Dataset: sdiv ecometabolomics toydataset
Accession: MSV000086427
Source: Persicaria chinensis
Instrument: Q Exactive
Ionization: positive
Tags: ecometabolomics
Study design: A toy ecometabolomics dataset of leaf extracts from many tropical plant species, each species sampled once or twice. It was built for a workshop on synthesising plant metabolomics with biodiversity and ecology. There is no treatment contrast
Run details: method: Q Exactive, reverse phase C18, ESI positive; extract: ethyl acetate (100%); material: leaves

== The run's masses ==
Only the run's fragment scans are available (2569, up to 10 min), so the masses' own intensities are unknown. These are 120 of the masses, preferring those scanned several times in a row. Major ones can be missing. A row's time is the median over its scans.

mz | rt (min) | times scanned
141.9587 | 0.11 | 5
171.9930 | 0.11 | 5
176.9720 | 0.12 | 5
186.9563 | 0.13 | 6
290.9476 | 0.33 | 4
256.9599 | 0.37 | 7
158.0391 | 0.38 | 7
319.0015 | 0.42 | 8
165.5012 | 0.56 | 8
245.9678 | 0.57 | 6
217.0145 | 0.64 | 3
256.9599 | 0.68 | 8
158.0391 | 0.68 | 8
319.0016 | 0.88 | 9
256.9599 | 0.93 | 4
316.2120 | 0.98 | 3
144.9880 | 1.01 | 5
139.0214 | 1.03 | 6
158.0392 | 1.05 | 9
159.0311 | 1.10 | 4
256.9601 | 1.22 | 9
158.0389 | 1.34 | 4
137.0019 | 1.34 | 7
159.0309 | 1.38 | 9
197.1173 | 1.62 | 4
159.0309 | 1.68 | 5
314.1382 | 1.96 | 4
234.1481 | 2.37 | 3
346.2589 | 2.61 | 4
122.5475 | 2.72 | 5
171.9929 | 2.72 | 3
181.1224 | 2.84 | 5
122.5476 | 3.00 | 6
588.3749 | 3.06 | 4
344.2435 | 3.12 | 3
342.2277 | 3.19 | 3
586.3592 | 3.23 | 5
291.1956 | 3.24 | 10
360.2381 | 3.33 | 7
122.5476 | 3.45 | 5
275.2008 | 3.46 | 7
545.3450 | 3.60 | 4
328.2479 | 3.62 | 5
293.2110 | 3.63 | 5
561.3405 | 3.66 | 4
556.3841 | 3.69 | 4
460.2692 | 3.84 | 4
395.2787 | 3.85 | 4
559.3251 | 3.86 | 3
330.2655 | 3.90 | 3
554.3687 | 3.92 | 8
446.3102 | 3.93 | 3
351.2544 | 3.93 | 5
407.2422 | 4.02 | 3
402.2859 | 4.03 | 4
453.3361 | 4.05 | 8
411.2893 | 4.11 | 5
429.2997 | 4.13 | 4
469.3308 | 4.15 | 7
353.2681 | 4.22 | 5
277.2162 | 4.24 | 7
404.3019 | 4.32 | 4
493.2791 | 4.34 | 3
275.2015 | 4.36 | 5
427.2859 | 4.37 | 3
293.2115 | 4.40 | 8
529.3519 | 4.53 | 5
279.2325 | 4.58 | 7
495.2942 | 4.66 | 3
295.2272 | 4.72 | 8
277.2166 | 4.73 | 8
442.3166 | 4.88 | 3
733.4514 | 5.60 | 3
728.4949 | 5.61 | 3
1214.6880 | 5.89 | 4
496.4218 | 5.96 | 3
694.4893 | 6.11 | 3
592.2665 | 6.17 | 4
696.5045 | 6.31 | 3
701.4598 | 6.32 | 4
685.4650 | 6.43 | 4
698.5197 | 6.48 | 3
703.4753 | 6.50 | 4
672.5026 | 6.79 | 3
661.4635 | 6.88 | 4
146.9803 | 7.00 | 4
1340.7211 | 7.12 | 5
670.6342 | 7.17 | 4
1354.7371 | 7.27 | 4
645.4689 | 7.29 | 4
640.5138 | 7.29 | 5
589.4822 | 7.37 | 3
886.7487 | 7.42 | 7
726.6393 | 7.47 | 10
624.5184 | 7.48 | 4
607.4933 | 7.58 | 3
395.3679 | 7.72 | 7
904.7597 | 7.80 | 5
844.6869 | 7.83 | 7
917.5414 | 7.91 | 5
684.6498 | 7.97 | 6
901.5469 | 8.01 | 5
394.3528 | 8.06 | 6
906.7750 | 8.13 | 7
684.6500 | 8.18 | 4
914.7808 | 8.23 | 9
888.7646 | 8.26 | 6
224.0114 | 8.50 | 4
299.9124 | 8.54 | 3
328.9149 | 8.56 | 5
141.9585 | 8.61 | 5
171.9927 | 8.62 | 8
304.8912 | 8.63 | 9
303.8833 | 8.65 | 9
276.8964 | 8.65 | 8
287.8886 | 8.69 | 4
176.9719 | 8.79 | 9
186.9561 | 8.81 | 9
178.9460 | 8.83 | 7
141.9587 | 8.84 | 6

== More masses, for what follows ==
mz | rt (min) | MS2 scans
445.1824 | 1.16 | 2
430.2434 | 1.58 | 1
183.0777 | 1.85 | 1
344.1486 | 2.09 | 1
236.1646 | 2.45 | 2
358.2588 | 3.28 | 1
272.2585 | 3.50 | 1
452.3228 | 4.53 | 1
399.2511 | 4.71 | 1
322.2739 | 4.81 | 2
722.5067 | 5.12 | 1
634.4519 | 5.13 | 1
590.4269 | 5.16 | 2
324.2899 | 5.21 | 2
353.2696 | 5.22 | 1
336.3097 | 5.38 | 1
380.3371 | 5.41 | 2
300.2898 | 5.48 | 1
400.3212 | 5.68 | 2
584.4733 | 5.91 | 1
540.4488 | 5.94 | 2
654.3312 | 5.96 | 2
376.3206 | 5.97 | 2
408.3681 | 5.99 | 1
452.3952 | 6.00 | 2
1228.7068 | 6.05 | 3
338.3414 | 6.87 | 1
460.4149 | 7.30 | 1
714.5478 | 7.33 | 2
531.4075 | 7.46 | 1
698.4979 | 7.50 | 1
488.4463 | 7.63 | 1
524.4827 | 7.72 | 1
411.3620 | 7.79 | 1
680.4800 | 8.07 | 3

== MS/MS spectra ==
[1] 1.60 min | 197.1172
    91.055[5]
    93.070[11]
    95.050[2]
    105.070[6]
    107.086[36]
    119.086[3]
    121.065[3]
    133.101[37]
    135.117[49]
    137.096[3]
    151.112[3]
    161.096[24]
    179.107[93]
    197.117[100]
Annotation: [M+H]+ of Loliolide (C11H16O3); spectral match. CC1(C)CC(O)CC2(C)OC(=O)C=C12 Stereochemistry is not determined.
Peak assignments:
- 91.055 C7H7+
- 93.070 C7H9+
- 95.050 C6H7O+
- 105.070 C8H9+ (C3H8O3 lost)
- 107.086 C8H11+ (C3H6O3 lost)
- 119.086 C9H11+ (C2H6O3 lost)
- 121.065 C8H9O+ (C3H8O2 lost)
- 133.101 C10H13+ (CH2O2 + H2O lost)
- 135.117 C10H15+ (CH2O3 lost)
- 137.096 C9H13O+ (C2H4O2 lost)
- 151.112 C10H15O+ (CH2O2 lost)
- 161.096 C11H13O+ (2 H2O lost)
- 179.107 C11H15O2+ (H2O lost)
- 197.117 C11H17O3+ precursor

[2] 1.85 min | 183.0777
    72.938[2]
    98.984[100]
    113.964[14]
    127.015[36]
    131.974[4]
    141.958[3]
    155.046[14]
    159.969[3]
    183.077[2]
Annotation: Best structure, with high confidence: Triethyl phosphate, CCOP(=O)(OCC)OCC (C6H15O4P, [M+H]+). Confidence 0.97.
Structure candidates for C6H15O4P [M+H]+, most likely first:
- Triethyl phosphate, CCOP(=O)(OCC)OCC (97%)
- none of these (3%)
Peak assignments:
- 98.984 H4O4P+ (C6H12 lost)
- 127.015 C2H8O4P+ (C4H8 lost)
- 155.046 C4H12O4P+ (C2H4 lost)
- 183.077 C6H16O4P+ precursor

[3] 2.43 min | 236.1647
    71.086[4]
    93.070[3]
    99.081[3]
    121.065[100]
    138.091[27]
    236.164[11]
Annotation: [M+H]+ of C14H21NO2; best candidate, uncertain: N-hexanoyltyramine, CCCCCC(=O)NCCc1ccc(O)cc1. Confidence 0.50.
Structure candidates for C14H21NO2 [M+H]+, most likely first:
- N-hexanoyltyramine, CCCCCC(=O)NCCc1ccc(O)cc1 (50%)
- none of these (50%)
Peak assignments:
- 121.065 C8H9O+
- 138.091 C8H12NO+ (C6H10O lost)
- 236.164 C14H22NO2+ precursor

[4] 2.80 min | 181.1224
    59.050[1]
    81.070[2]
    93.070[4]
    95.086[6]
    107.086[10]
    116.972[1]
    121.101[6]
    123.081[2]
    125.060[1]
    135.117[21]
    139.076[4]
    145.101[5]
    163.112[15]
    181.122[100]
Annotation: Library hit: Dihydroactinidiolide; C11H16O2; [M+H]+; CC1(C)CCCC2(C)OC(=O)C=C12.
Peak assignments:
- 59.050 C3H7O+
- 81.070 C6H9+
- 93.070 C7H9+ (C4H8O2 lost)
- 95.086 C7H11+ (C4H6O2 lost)
- 107.086 C8H11+ (C3H6O2 lost)
- 121.101 C9H13+ (C2H4O2 lost)
- 123.081 C8H11O+ (C3H6O lost)
- 125.060 C7H9O2+ (C4H8 lost)
- 135.117 C10H15+ (CH2O2 lost)
- 139.076 C8H11O2+ (C3H6 lost)
- 145.101 C11H13+ (2 H2O lost)
- 163.112 C11H15O+ (H2O lost)
- 181.122 C11H17O2+ precursor

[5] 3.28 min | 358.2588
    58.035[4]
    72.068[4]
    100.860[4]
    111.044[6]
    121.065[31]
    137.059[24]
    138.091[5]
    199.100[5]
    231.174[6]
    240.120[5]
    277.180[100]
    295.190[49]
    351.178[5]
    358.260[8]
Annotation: [M+NH4]+ of C19H32O5; a weak lead is COC(=O)CCCCCCCCCCC1(OC)OC(=O)C(C)=C1C or something close to it. Confidence 0.57.
Peak assignments:
- 111.044 C6H7O2+
- 121.065 C8H9O+
- 137.059 C8H9O2+
- 231.174 C16H23O+
- 277.180 C17H25O3+
- 295.190 C17H27O4+
- 358.260 C19H36NO5+ precursor

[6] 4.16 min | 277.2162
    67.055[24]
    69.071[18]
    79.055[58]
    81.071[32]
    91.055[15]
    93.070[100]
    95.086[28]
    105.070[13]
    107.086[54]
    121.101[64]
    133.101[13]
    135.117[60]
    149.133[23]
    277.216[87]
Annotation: FA 18:3;O, C18H30O3, [M+H-H2O]+ (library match).
Peak assignments:
- 67.055 C5H7+
- 69.071 C5H9+
- 79.055 C6H7+
- 81.071 C6H9+
- 91.055 C7H7+
- 93.070 C7H9+
- 95.086 C7H11+
- 105.070 C8H9+
- 107.086 C8H11+
- 121.101 C9H13+
- 133.101 C10H13+
- 135.117 C10H15+
- 149.133 C11H17+
- 277.216 C18H29O2+ precursor

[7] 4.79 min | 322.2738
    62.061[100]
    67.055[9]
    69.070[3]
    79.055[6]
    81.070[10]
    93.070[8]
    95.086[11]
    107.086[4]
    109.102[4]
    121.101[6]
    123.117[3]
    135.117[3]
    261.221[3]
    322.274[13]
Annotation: Tentatively the lipid NAE 18:3 (C20H35NO2, [M+H]+). Confidence 0.98.
Peak assignments:
- 62.061 C2H8NO+
- 67.055 C5H7+
- 79.055 C6H7+
- 81.070 C6H9+
- 93.070 C7H9+
- 95.086 C7H11+
- 107.086 C8H11+
- 109.102 C8H13+
- 121.101 C9H13+
- 322.274 C20H36NO2+ precursor

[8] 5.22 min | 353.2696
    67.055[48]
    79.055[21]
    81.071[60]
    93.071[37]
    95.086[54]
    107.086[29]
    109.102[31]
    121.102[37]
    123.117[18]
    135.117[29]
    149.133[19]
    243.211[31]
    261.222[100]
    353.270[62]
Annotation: [M+H]+ of MG 18:3, C21H36O4. Confidence 0.93.
Peak assignments:
- 67.055 C5H7+
- 79.055 C6H7+
- 81.071 C6H9+
- 93.071 C7H9+
- 95.086 C7H11+
- 107.086 C8H11+
- 109.102 C8H13+
- 121.102 C9H13+
- 123.117 C9H15+
- 135.117 C10H15+
- 149.133 C11H17+
- 243.211 C18H27+
- 261.222 C18H29O+ (C3H8O3 lost)
- 353.270 C21H37O4+ precursor

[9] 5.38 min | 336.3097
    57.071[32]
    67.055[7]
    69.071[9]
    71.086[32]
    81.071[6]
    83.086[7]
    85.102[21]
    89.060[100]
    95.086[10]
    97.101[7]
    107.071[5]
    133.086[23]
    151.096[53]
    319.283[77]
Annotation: Likely Triethylene Glycol Monododecyl Ether, CCCCCCCCCCCCOCCOCCOCCO or a close isomer (C18H38O4, [M+NH4]+). Confidence 0.78.
Peak assignments:
- 57.071 C4H9+
- 67.055 C5H7+
- 69.071 C5H9+
- 71.086 C5H11+
- 81.071 C6H9+
- 83.086 C6H11+
- 85.102 C6H13+
- 95.086 C7H11+
- 97.101 C7H13+
- 107.071 C4H11O3+
- 151.096 C6H15O4+
- 319.283 C18H39O4+ (NH3 lost)

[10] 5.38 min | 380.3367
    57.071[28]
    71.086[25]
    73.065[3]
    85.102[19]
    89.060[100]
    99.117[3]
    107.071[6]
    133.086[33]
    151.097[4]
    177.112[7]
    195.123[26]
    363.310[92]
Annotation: Likely 3,6,9,12-Tetraoxatetracosan-1-ol, CCCCCCCCCCCCOCCOCCOCCOCCO or a close isomer (C20H42O5, [M+NH4]+). Confidence 0.78.
Peak assignments:
- 57.071 C4H9+
- 71.086 C5H11+
- 85.102 C6H13+
- 107.071 C4H11O3+
- 195.123 C8H19O5+
- 363.310 C20H43O5+ (NH3 lost)

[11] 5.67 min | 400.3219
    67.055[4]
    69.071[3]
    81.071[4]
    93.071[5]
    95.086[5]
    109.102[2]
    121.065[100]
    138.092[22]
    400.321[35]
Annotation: Lipid FA 18:2 amide of tyramine (C26H41NO2, [M+H]+), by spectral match. The spectrum does not separate it from *NCc1cccc(OC)c1 with * = one 18:2 acyl chain.
Peak assignments:
- 81.071 C6H9+
- 93.071 C7H9+
- 95.086 C7H11+
- 109.102 C8H13+
- 121.065 C8H9O+
- 138.092 C8H12NO+
- 400.321 C26H42NO2+ precursor

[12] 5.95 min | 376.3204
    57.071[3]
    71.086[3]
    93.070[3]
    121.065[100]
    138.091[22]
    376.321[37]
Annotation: Level 2: C24H41NO2 | [M+H]+ | CCCCCCCCCCCCCCCC(=O)NCCc1ccc(O)cc1 The isomer N-(3-Methoxybenzyl)palmitamide fits about as well.
Peak assignments:
- 57.071 C4H9+
- 71.086 C5H11+
- 93.070 C7H9+
- 121.065 C8H9O+
- 138.091 C8H12NO+
- 376.321 C24H42NO2+ precursor

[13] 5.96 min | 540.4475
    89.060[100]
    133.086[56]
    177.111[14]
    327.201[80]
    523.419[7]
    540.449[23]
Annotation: [M+NH4]+ of C28H58O8; a weak lead is CCCCCCCCCCCCCCOCCOCCOCCOCCOCCOCCOCCO or something close to it. Confidence 0.61.
Peak assignments:
- 327.201 C14H31O8+
- 523.419 C28H59O8+ (NH3 lost)
- 540.449 C28H62NO8+ precursor

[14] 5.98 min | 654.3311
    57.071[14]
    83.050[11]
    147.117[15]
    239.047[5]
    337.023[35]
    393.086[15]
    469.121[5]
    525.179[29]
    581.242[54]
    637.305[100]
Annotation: [M+NH4]+ of C33H50O8P2; best candidate, uncertain: CC(C)(C)c1ccc(OP2(=O)OCC3(CO2)COP(=O)(Oc2ccc(C(C)(C)C)cc2C(C)(C)C)OC3)c(C(C)(C)C)c1. Confidence 0.66. Class: Organic phosphoric acids and derivatives.
Structure candidates for C33H50O8P2 [M+NH4]+, most likely first:
- CC(C)(C)c1ccc(OP2(=O)OCC3(CO2)COP(=O)(Oc2ccc(C(C)(C)C)cc2C(C)(C)C)OC3)c(C(C)(C)C)c1 (66%)
- none of these (34%)
Peak assignments:
- 57.071 C4H9+
- 83.050 C5H7O+
- 147.117 C11H15+
- 239.047 C11H12O4P+
- 393.086 C15H23O8P2+
- 469.121 C21H27O8P2+
- 525.179 C25H35O8P2+
- 581.242 C29H43O8P2+ (C4H11N lost)
- 637.305 C33H51O8P2+ (NH3 lost)

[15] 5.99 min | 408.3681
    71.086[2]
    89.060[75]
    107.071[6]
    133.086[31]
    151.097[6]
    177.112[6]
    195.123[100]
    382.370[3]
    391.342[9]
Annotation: [M+NH4]+ of C22H46O5; a weak lead is 2-[2-[2-(2-tetradecoxyethoxy)ethoxy]ethoxy]ethanol, CCCCCCCCCCCCCCOCCOCCOCCOCCO or something close to it. Confidence 0.63.
Peak assignments:
- 107.071 C4H11O3+
- 151.097 C6H15O4+
- 195.123 C8H19O5+
- 391.342 C22H47O5+ (NH3 lost)

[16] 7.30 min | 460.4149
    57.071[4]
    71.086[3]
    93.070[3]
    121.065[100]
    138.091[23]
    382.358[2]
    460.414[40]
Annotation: Level 2: N-Docosanoyltyramine | C30H53NO2 | [M+H]+ | CCCCCCCCCCCCCCCCCCCCCC(=O)NCCc1ccc(O)cc1 Chain isomers are possible.
Peak assignments:
- 57.071 C4H9+
- 71.086 C5H11+
- 93.070 C7H9+
- 121.065 C8H9O+
- 138.091 C8H12NO+
- 460.414 C30H54NO2+ precursor

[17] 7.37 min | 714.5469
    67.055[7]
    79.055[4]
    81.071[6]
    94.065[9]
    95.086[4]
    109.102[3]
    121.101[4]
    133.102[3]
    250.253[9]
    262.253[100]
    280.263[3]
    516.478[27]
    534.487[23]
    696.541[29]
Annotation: Tentatively the lipid HexCer 34:2;O3 (C40H75NO9, [M+H]+). Confidence 0.61.
Peak assignments:
- 67.055 C5H7+
- 81.071 C6H9+
- 94.065 C6H8N+
- 250.253 C17H32N+
- 262.253 C18H32N+
- 516.478 C34H62NO2+
- 534.487 C34H64NO3+
- 696.541 C40H74NO8+ (H2O lost)

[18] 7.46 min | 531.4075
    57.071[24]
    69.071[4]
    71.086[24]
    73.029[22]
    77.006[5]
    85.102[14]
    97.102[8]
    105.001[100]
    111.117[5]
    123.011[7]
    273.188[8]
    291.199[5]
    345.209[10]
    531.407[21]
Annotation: [M+H]+ of C30H58O5S; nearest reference CCCCCCCCCCCCOC(=O)CCSCCC(=O)OCCCCCCC(O)CCCCC, or a close isomer. Chain isomers are possible.
Peak assignments:
- 71.086 C5H11+
- 73.029 C3H5O2+
- 77.006 C2H5OS+
- 85.102 C6H13+
- 97.102 C7H13+
- 105.001 C3H5O2S+
- 111.117 C8H15+
- 123.011 C3H7O3S+
- 273.188 C15H29O2S+
- 291.199 C15H31O3S+
- 345.209 C18H33O4S+
- 531.407 C30H59O5S+ precursor

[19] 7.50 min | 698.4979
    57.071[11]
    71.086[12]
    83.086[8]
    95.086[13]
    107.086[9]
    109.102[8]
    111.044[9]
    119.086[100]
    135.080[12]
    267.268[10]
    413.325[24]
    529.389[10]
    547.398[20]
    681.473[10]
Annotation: [M+NH4]+ of C42H64O7; a weak lead is CCCCCCCCCCCCCCCCCC(=O)OCC(O)C1OC(c2ccc(C)c(C)c2)OC2COC(c3ccc(C)c(C)c3)OC21 or something close to it. Confidence 0.55.
Peak assignments:
- 57.071 C4H9+
- 71.086 C5H11+
- 83.086 C6H11+
- 95.086 C7H11+
- 107.086 C8H11+
- 109.102 C8H13+
- 111.044 C6H7O2+
- 119.086 C9H11+
- 135.080 C9H11O+
- 267.268 C18H35O+
- 413.325 C24H45O5+
- 529.389 C33H53O5+
- 547.398 C33H55O6+
- 681.473 C42H65O7+ (NH3 lost)

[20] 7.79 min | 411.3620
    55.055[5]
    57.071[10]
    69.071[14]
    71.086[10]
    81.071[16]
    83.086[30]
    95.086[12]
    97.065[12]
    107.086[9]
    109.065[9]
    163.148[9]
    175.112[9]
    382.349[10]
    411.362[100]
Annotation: [M+H]+ of C29H46O; best candidate, uncertain: Stigmasta-4,22-dien-3-one, CCC(C=CC(C)C1CCC2C3CCC4=CC(=O)CCC4(C)C3CCC12C)C(C)C. Confidence 0.54.
Structure candidates for C29H46O [M+H]+, most likely first:
- Stigmasta-4,22-dien-3-one, CCC(C=CC(C)C1CCC2C3CCC4=CC(=O)CCC4(C)C3CCC12C)C(C)C (54%)
- none of these (46%)
Peak assignments:
- 55.055 C4H7+
- 57.071 C4H9+
- 69.071 C5H9+
- 71.086 C5H11+
- 81.071 C6H9+
- 83.086 C6H11+
- 95.086 C7H11+
- 97.065 C6H9O+
- 107.086 C8H11+
- 109.065 C7H9O+
- 163.148 C12H19+
- 175.112 C12H15O+
- 411.362 C29H47O+ precursor

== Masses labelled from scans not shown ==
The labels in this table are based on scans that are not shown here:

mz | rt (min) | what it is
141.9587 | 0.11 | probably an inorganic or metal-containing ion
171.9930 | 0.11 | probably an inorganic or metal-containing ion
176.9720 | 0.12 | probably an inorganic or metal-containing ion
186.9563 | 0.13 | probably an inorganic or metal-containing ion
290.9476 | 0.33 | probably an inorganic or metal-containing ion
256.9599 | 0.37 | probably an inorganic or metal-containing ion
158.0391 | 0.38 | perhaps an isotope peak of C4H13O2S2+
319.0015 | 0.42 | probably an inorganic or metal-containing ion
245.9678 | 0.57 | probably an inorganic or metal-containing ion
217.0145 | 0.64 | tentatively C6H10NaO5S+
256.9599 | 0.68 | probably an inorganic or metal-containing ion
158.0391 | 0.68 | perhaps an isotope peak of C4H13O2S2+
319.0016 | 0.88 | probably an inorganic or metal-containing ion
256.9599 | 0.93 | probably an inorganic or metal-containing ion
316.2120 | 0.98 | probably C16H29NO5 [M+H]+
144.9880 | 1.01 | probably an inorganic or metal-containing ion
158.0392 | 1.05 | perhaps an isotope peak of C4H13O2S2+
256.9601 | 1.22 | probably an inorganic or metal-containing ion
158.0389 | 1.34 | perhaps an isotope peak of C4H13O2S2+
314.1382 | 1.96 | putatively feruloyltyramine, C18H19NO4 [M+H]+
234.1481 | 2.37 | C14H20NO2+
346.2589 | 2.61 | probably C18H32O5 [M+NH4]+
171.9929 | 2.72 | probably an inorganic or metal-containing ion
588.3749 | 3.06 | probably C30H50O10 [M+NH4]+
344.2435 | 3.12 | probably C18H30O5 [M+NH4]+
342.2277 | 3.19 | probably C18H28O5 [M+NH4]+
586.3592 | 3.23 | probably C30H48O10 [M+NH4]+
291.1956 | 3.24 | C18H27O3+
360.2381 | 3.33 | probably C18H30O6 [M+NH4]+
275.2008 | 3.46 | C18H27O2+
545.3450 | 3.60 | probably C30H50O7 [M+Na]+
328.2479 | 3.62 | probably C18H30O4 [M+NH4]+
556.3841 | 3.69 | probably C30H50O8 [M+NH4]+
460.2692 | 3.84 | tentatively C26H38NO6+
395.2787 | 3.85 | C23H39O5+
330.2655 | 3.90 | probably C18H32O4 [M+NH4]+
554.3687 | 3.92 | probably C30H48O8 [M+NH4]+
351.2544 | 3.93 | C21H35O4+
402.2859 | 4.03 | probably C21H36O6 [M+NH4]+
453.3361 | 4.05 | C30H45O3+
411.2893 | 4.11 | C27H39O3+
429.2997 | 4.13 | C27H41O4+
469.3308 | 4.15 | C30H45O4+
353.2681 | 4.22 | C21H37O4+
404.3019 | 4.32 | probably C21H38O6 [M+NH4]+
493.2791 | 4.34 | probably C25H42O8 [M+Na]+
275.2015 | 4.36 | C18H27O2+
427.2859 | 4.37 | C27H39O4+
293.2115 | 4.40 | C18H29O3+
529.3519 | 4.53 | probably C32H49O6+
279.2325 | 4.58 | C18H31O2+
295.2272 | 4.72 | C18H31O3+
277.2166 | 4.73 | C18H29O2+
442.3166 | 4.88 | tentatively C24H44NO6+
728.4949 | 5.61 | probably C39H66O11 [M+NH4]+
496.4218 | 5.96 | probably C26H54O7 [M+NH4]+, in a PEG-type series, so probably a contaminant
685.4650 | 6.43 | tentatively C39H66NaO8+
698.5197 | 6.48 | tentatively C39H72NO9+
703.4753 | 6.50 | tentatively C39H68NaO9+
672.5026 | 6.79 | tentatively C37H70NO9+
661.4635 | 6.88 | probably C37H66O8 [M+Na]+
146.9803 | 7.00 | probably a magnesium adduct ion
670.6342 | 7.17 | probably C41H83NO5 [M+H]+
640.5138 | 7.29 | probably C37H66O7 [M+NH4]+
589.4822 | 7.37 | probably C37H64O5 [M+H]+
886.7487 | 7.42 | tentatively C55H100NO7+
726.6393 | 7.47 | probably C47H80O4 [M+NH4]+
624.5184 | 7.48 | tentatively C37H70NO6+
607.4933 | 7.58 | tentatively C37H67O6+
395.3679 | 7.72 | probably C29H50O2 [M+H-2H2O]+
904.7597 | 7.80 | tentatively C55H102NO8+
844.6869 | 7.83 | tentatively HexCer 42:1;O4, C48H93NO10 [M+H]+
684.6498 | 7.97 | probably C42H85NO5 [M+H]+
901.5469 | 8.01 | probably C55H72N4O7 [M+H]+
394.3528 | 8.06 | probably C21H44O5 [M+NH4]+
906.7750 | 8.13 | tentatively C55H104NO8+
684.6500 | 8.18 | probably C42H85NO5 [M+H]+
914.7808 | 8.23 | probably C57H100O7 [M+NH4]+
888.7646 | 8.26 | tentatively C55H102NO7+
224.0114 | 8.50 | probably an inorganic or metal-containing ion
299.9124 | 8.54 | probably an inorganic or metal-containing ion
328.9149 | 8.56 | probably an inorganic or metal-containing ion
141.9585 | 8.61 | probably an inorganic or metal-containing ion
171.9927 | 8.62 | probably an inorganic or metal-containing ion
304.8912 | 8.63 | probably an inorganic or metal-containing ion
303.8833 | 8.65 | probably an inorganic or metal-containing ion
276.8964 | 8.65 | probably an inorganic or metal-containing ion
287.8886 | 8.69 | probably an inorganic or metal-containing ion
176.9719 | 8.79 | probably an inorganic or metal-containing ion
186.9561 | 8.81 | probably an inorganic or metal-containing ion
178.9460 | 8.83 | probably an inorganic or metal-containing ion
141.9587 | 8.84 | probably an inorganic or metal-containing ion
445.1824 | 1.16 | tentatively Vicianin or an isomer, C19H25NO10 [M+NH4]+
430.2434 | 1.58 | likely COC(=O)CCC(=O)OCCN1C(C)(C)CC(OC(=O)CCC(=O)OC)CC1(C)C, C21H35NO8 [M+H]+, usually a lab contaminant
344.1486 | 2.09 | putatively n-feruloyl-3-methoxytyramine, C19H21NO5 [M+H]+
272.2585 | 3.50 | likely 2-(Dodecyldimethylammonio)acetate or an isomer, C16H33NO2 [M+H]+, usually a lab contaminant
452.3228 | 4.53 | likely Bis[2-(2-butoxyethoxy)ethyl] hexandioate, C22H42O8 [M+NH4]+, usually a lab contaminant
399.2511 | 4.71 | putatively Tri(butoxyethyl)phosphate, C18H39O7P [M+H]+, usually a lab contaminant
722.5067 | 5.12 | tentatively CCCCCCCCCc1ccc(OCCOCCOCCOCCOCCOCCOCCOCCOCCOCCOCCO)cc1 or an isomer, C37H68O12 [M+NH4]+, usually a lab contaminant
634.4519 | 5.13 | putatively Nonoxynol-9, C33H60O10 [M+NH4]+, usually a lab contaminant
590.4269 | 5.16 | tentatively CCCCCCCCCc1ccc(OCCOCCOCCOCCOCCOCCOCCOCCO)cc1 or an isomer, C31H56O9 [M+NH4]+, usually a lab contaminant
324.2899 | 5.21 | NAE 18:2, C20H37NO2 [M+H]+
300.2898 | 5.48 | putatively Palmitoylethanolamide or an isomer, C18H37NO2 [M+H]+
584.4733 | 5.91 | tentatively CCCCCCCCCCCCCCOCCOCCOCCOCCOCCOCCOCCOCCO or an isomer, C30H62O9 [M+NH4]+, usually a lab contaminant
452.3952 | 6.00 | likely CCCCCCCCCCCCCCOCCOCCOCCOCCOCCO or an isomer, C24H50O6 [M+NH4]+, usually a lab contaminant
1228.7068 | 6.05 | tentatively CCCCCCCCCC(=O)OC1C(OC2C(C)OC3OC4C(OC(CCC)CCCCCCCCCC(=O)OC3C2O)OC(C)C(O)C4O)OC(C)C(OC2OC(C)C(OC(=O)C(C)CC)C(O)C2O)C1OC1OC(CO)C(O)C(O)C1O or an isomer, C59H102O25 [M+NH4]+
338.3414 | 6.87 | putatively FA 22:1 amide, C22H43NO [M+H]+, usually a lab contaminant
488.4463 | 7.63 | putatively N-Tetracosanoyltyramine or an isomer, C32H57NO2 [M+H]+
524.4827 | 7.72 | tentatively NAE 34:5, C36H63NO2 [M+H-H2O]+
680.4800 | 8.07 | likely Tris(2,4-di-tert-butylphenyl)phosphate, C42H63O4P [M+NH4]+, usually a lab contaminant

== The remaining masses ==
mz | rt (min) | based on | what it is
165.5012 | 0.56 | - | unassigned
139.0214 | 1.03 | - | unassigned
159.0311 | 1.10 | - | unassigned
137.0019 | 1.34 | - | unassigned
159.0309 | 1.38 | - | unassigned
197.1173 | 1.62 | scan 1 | putatively Loliolide, C11H16O3 [M+H]+
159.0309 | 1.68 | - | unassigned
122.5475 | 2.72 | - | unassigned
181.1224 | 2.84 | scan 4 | putatively Dihydroactinidiolide, C11H16O2 [M+H]+
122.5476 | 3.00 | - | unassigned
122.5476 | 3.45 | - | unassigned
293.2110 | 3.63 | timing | probably [M+H-H2O]+ of the molecule that gives 328.2479 (C18H30O4)
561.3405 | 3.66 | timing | probably [M+Na]+ of the molecule that gives 556.3841 (C30H50O8)
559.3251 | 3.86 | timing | probably [M+Na]+ of the molecule that gives 554.3687 (C30H48O8)
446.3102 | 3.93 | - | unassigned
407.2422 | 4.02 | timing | probably [M+Na]+ of the molecule that gives 402.2859 (C21H36O6)
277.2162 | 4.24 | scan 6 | putatively FA 18:3;O, C18H30O3 [M+H-H2O]+
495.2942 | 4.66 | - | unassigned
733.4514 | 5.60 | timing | probably [M+Na]+ of the molecule that gives 728.4949 (C39H66O11)
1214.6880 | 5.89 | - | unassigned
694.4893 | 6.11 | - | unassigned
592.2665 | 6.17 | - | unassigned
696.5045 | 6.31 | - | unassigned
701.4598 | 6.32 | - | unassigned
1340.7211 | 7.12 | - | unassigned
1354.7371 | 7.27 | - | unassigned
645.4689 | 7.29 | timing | probably [M+Na]+ of the molecule that gives 640.5138 (C37H66O7)
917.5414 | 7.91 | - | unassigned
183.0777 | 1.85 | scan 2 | Triethyl phosphate, C6H15O4P [M+H]+, usually a lab contaminant
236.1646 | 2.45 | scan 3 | tentatively N-hexanoyltyramine, C14H21NO2 [M+H]+
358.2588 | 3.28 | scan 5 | tentatively COC(=O)CCCCCCCCCCC1(OC)OC(=O)C(C)=C1C or an isomer, C19H32O5 [M+NH4]+
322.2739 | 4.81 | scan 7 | tentatively NAE 18:3, C20H35NO2 [M+H]+
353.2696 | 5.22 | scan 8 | MG 18:3, C21H36O4 [M+H]+
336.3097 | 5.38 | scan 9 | likely Triethylene Glycol Monododecyl Ether or an isomer, C18H38O4 [M+NH4]+, usually a lab contaminant
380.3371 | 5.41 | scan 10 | likely 3,6,9,12-Tetraoxatetracosan-1-ol or an isomer, C20H42O5 [M+NH4]+, usually a lab contaminant
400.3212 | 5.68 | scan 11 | putatively FA 18:2 amide of tyramine or an isomer, C26H41NO2 [M+H]+
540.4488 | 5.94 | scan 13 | tentatively CCCCCCCCCCCCCCOCCOCCOCCOCCOCCOCCOCCO or an isomer, C28H58O8 [M+NH4]+, usually a lab contaminant
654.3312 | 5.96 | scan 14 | tentatively CC(C)(C)c1ccc(OP2(=O)OCC3(CO2)COP(=O)(Oc2ccc(C(C)(C)C)cc2C(C)(C)C)OC3)c(C(C)(C)C)c1, C33H50O8P2 [M+NH4]+, usually a lab contaminant
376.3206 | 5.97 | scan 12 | putatively CCCCCCCCCCCCCCCC(=O)NCCc1ccc(O)cc1 or an isomer, C24H41NO2 [M+H]+
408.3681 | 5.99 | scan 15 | tentatively 2-[2-[2-(2-tetradecoxyethoxy)ethoxy]ethoxy]ethanol or an isomer, C22H46O5 [M+NH4]+, usually a lab contaminant
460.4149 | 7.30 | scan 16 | putatively N-Docosanoyltyramine or an isomer, C30H53NO2 [M+H]+
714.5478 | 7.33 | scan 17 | tentatively HexCer 34:2;O3, C40H75NO9 [M+H]+
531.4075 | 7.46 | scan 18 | tentatively CCCCCCCCCCCCOC(=O)CCSCCC(=O)OCCCCCCC(O)CCCCC or an isomer, C30H58O5S [M+H]+, usually a lab contaminant
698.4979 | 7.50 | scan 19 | tentatively CCCCCCCCCCCCCCCCCC(=O)OCC(O)C1OC(c2ccc(C)c(C)c2)OC2COC(c3ccc(C)c(C)c3)OC21 or an isomer, C42H64O7 [M+NH4]+
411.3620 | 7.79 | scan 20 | tentatively Stigmasta-4,22-dien-3-one, C29H46O [M+H]+

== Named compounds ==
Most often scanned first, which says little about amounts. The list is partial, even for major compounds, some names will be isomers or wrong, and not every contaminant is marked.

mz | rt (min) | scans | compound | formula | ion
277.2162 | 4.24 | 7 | putatively FA 18:3;O | C18H30O3 | [M+H-H2O]+
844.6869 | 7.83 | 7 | tentatively HexCer 42:1;O4 | C48H93NO10 | [M+H]+
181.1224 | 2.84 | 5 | putatively Dihydroactinidiolide | C11H16O2 | [M+H]+
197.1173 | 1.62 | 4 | putatively Loliolide | C11H16O3 | [M+H]+
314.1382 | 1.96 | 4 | putatively feruloyltyramine | C18H19NO4 | [M+H]+
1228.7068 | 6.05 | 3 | tentatively CCCCCCCCCC(=O)OC1C(OC2C(C)OC3OC4C(OC(CCC)CCCCCCCCCC(=O)OC3C2O)OC(C)C(O)C4O)OC(C)C(OC2OC(C)C(OC(=O)C(C)CC)C(O)C2O)C1OC1OC(CO)C(O)C(O)C1O or an isomer | C59H102O25 | [M+NH4]+
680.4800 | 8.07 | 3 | likely Tris(2,4-di-tert-butylphenyl)phosphate, usually a lab contaminant | C42H63O4P | [M+NH4]+
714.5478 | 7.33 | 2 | tentatively HexCer 34:2;O3 | C40H75NO9 | [M+H]+
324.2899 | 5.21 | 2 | NAE 18:2 | C20H37NO2 | [M+H]+
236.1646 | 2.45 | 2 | tentatively N-hexanoyltyramine | C14H21NO2 | [M+H]+
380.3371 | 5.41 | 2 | likely 3,6,9,12-Tetraoxatetracosan-1-ol or an isomer, usually a lab contaminant | C20H42O5 | [M+NH4]+
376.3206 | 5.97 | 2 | putatively CCCCCCCCCCCCCCCC(=O)NCCc1ccc(O)cc1 or an isomer | C24H41NO2 | [M+H]+
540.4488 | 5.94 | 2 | tentatively CCCCCCCCCCCCCCOCCOCCOCCOCCOCCOCCOCCO or an isomer, usually a lab contaminant | C28H58O8 | [M+NH4]+
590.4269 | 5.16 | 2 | tentatively CCCCCCCCCc1ccc(OCCOCCOCCOCCOCCOCCOCCOCCO)cc1 or an isomer, usually a lab contaminant | C31H56O9 | [M+NH4]+
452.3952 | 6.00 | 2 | likely CCCCCCCCCCCCCCOCCOCCOCCOCCOCCO or an isomer, usually a lab contaminant | C24H50O6 | [M+NH4]+
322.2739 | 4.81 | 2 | tentatively NAE 18:3 | C20H35NO2 | [M+H]+
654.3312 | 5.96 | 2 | tentatively CC(C)(C)c1ccc(OP2(=O)OCC3(CO2)COP(=O)(Oc2ccc(C(C)(C)C)cc2C(C)(C)C)OC3)c(C(C)(C)C)c1, usually a lab contaminant | C33H50O8P2 | [M+NH4]+
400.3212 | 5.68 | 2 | putatively FA 18:2 amide of tyramine or an isomer | C26H41NO2 | [M+H]+
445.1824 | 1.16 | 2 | tentatively Vicianin or an isomer | C19H25NO10 | [M+NH4]+
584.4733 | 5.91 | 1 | tentatively CCCCCCCCCCCCCCOCCOCCOCCOCCOCCOCCOCCOCCO or an isomer, usually a lab contaminant | C30H62O9 | [M+NH4]+
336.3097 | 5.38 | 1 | likely Triethylene Glycol Monododecyl Ether or an isomer, usually a lab contaminant | C18H38O4 | [M+NH4]+
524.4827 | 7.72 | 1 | tentatively NAE 34:5 | C36H63NO2 | [M+H-H2O]+
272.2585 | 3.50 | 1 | likely 2-(Dodecyldimethylammonio)acetate or an isomer, usually a lab contaminant | C16H33NO2 | [M+H]+
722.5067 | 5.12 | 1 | tentatively CCCCCCCCCc1ccc(OCCOCCOCCOCCOCCOCCOCCOCCOCCOCCOCCO)cc1 or an isomer, usually a lab contaminant | C37H68O12 | [M+NH4]+
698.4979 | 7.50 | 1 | tentatively CCCCCCCCCCCCCCCCCC(=O)OCC(O)C1OC(c2ccc(C)c(C)c2)OC2COC(c3ccc(C)c(C)c3)OC21 or an isomer | C42H64O7 | [M+NH4]+
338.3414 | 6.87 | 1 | putatively FA 22:1 amide, usually a lab contaminant | C22H43NO | [M+H]+
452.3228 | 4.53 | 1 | likely Bis[2-(2-butoxyethoxy)ethyl] hexandioate, usually a lab contaminant | C22H42O8 | [M+NH4]+
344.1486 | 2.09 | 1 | putatively n-feruloyl-3-methoxytyramine | C19H21NO5 | [M+H]+
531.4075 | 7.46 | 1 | tentatively CCCCCCCCCCCCOC(=O)CCSCCC(=O)OCCCCCCC(O)CCCCC or an isomer, usually a lab contaminant | C30H58O5S | [M+H]+
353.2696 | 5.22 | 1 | MG 18:3 | C21H36O4 | [M+H]+
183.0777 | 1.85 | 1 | Triethyl phosphate, usually a lab contaminant | C6H15O4P | [M+H]+
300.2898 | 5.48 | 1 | putatively Palmitoylethanolamide or an isomer | C18H37NO2 | [M+H]+
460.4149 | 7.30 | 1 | putatively N-Docosanoyltyramine or an isomer | C30H53NO2 | [M+H]+
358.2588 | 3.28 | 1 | tentatively COC(=O)CCCCCCCCCCC1(OC)OC(=O)C(C)=C1C or an isomer | C19H32O5 | [M+NH4]+
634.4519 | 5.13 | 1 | putatively Nonoxynol-9, usually a lab contaminant | C33H60O10 | [M+NH4]+
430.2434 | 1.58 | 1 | likely COC(=O)CCC(=O)OCCN1C(C)(C)CC(OC(=O)CCC(=O)OC)CC1(C)C, usually a lab contaminant | C21H35NO8 | [M+H]+
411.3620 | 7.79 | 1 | tentatively Stigmasta-4,22-dien-3-one | C29H46O | [M+H]+
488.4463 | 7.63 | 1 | putatively N-Tetracosanoyltyramine or an isomer | C32H57NO2 | [M+H]+
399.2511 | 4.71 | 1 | putatively Tri(butoxyethyl)phosphate, usually a lab contaminant | C18H39O7P | [M+H]+
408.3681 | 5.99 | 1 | tentatively 2-[2-[2-(2-tetradecoxyethoxy)ethoxy]ethoxy]ethanol or an isomer, usually a lab contaminant | C22H46O5 | [M+NH4]+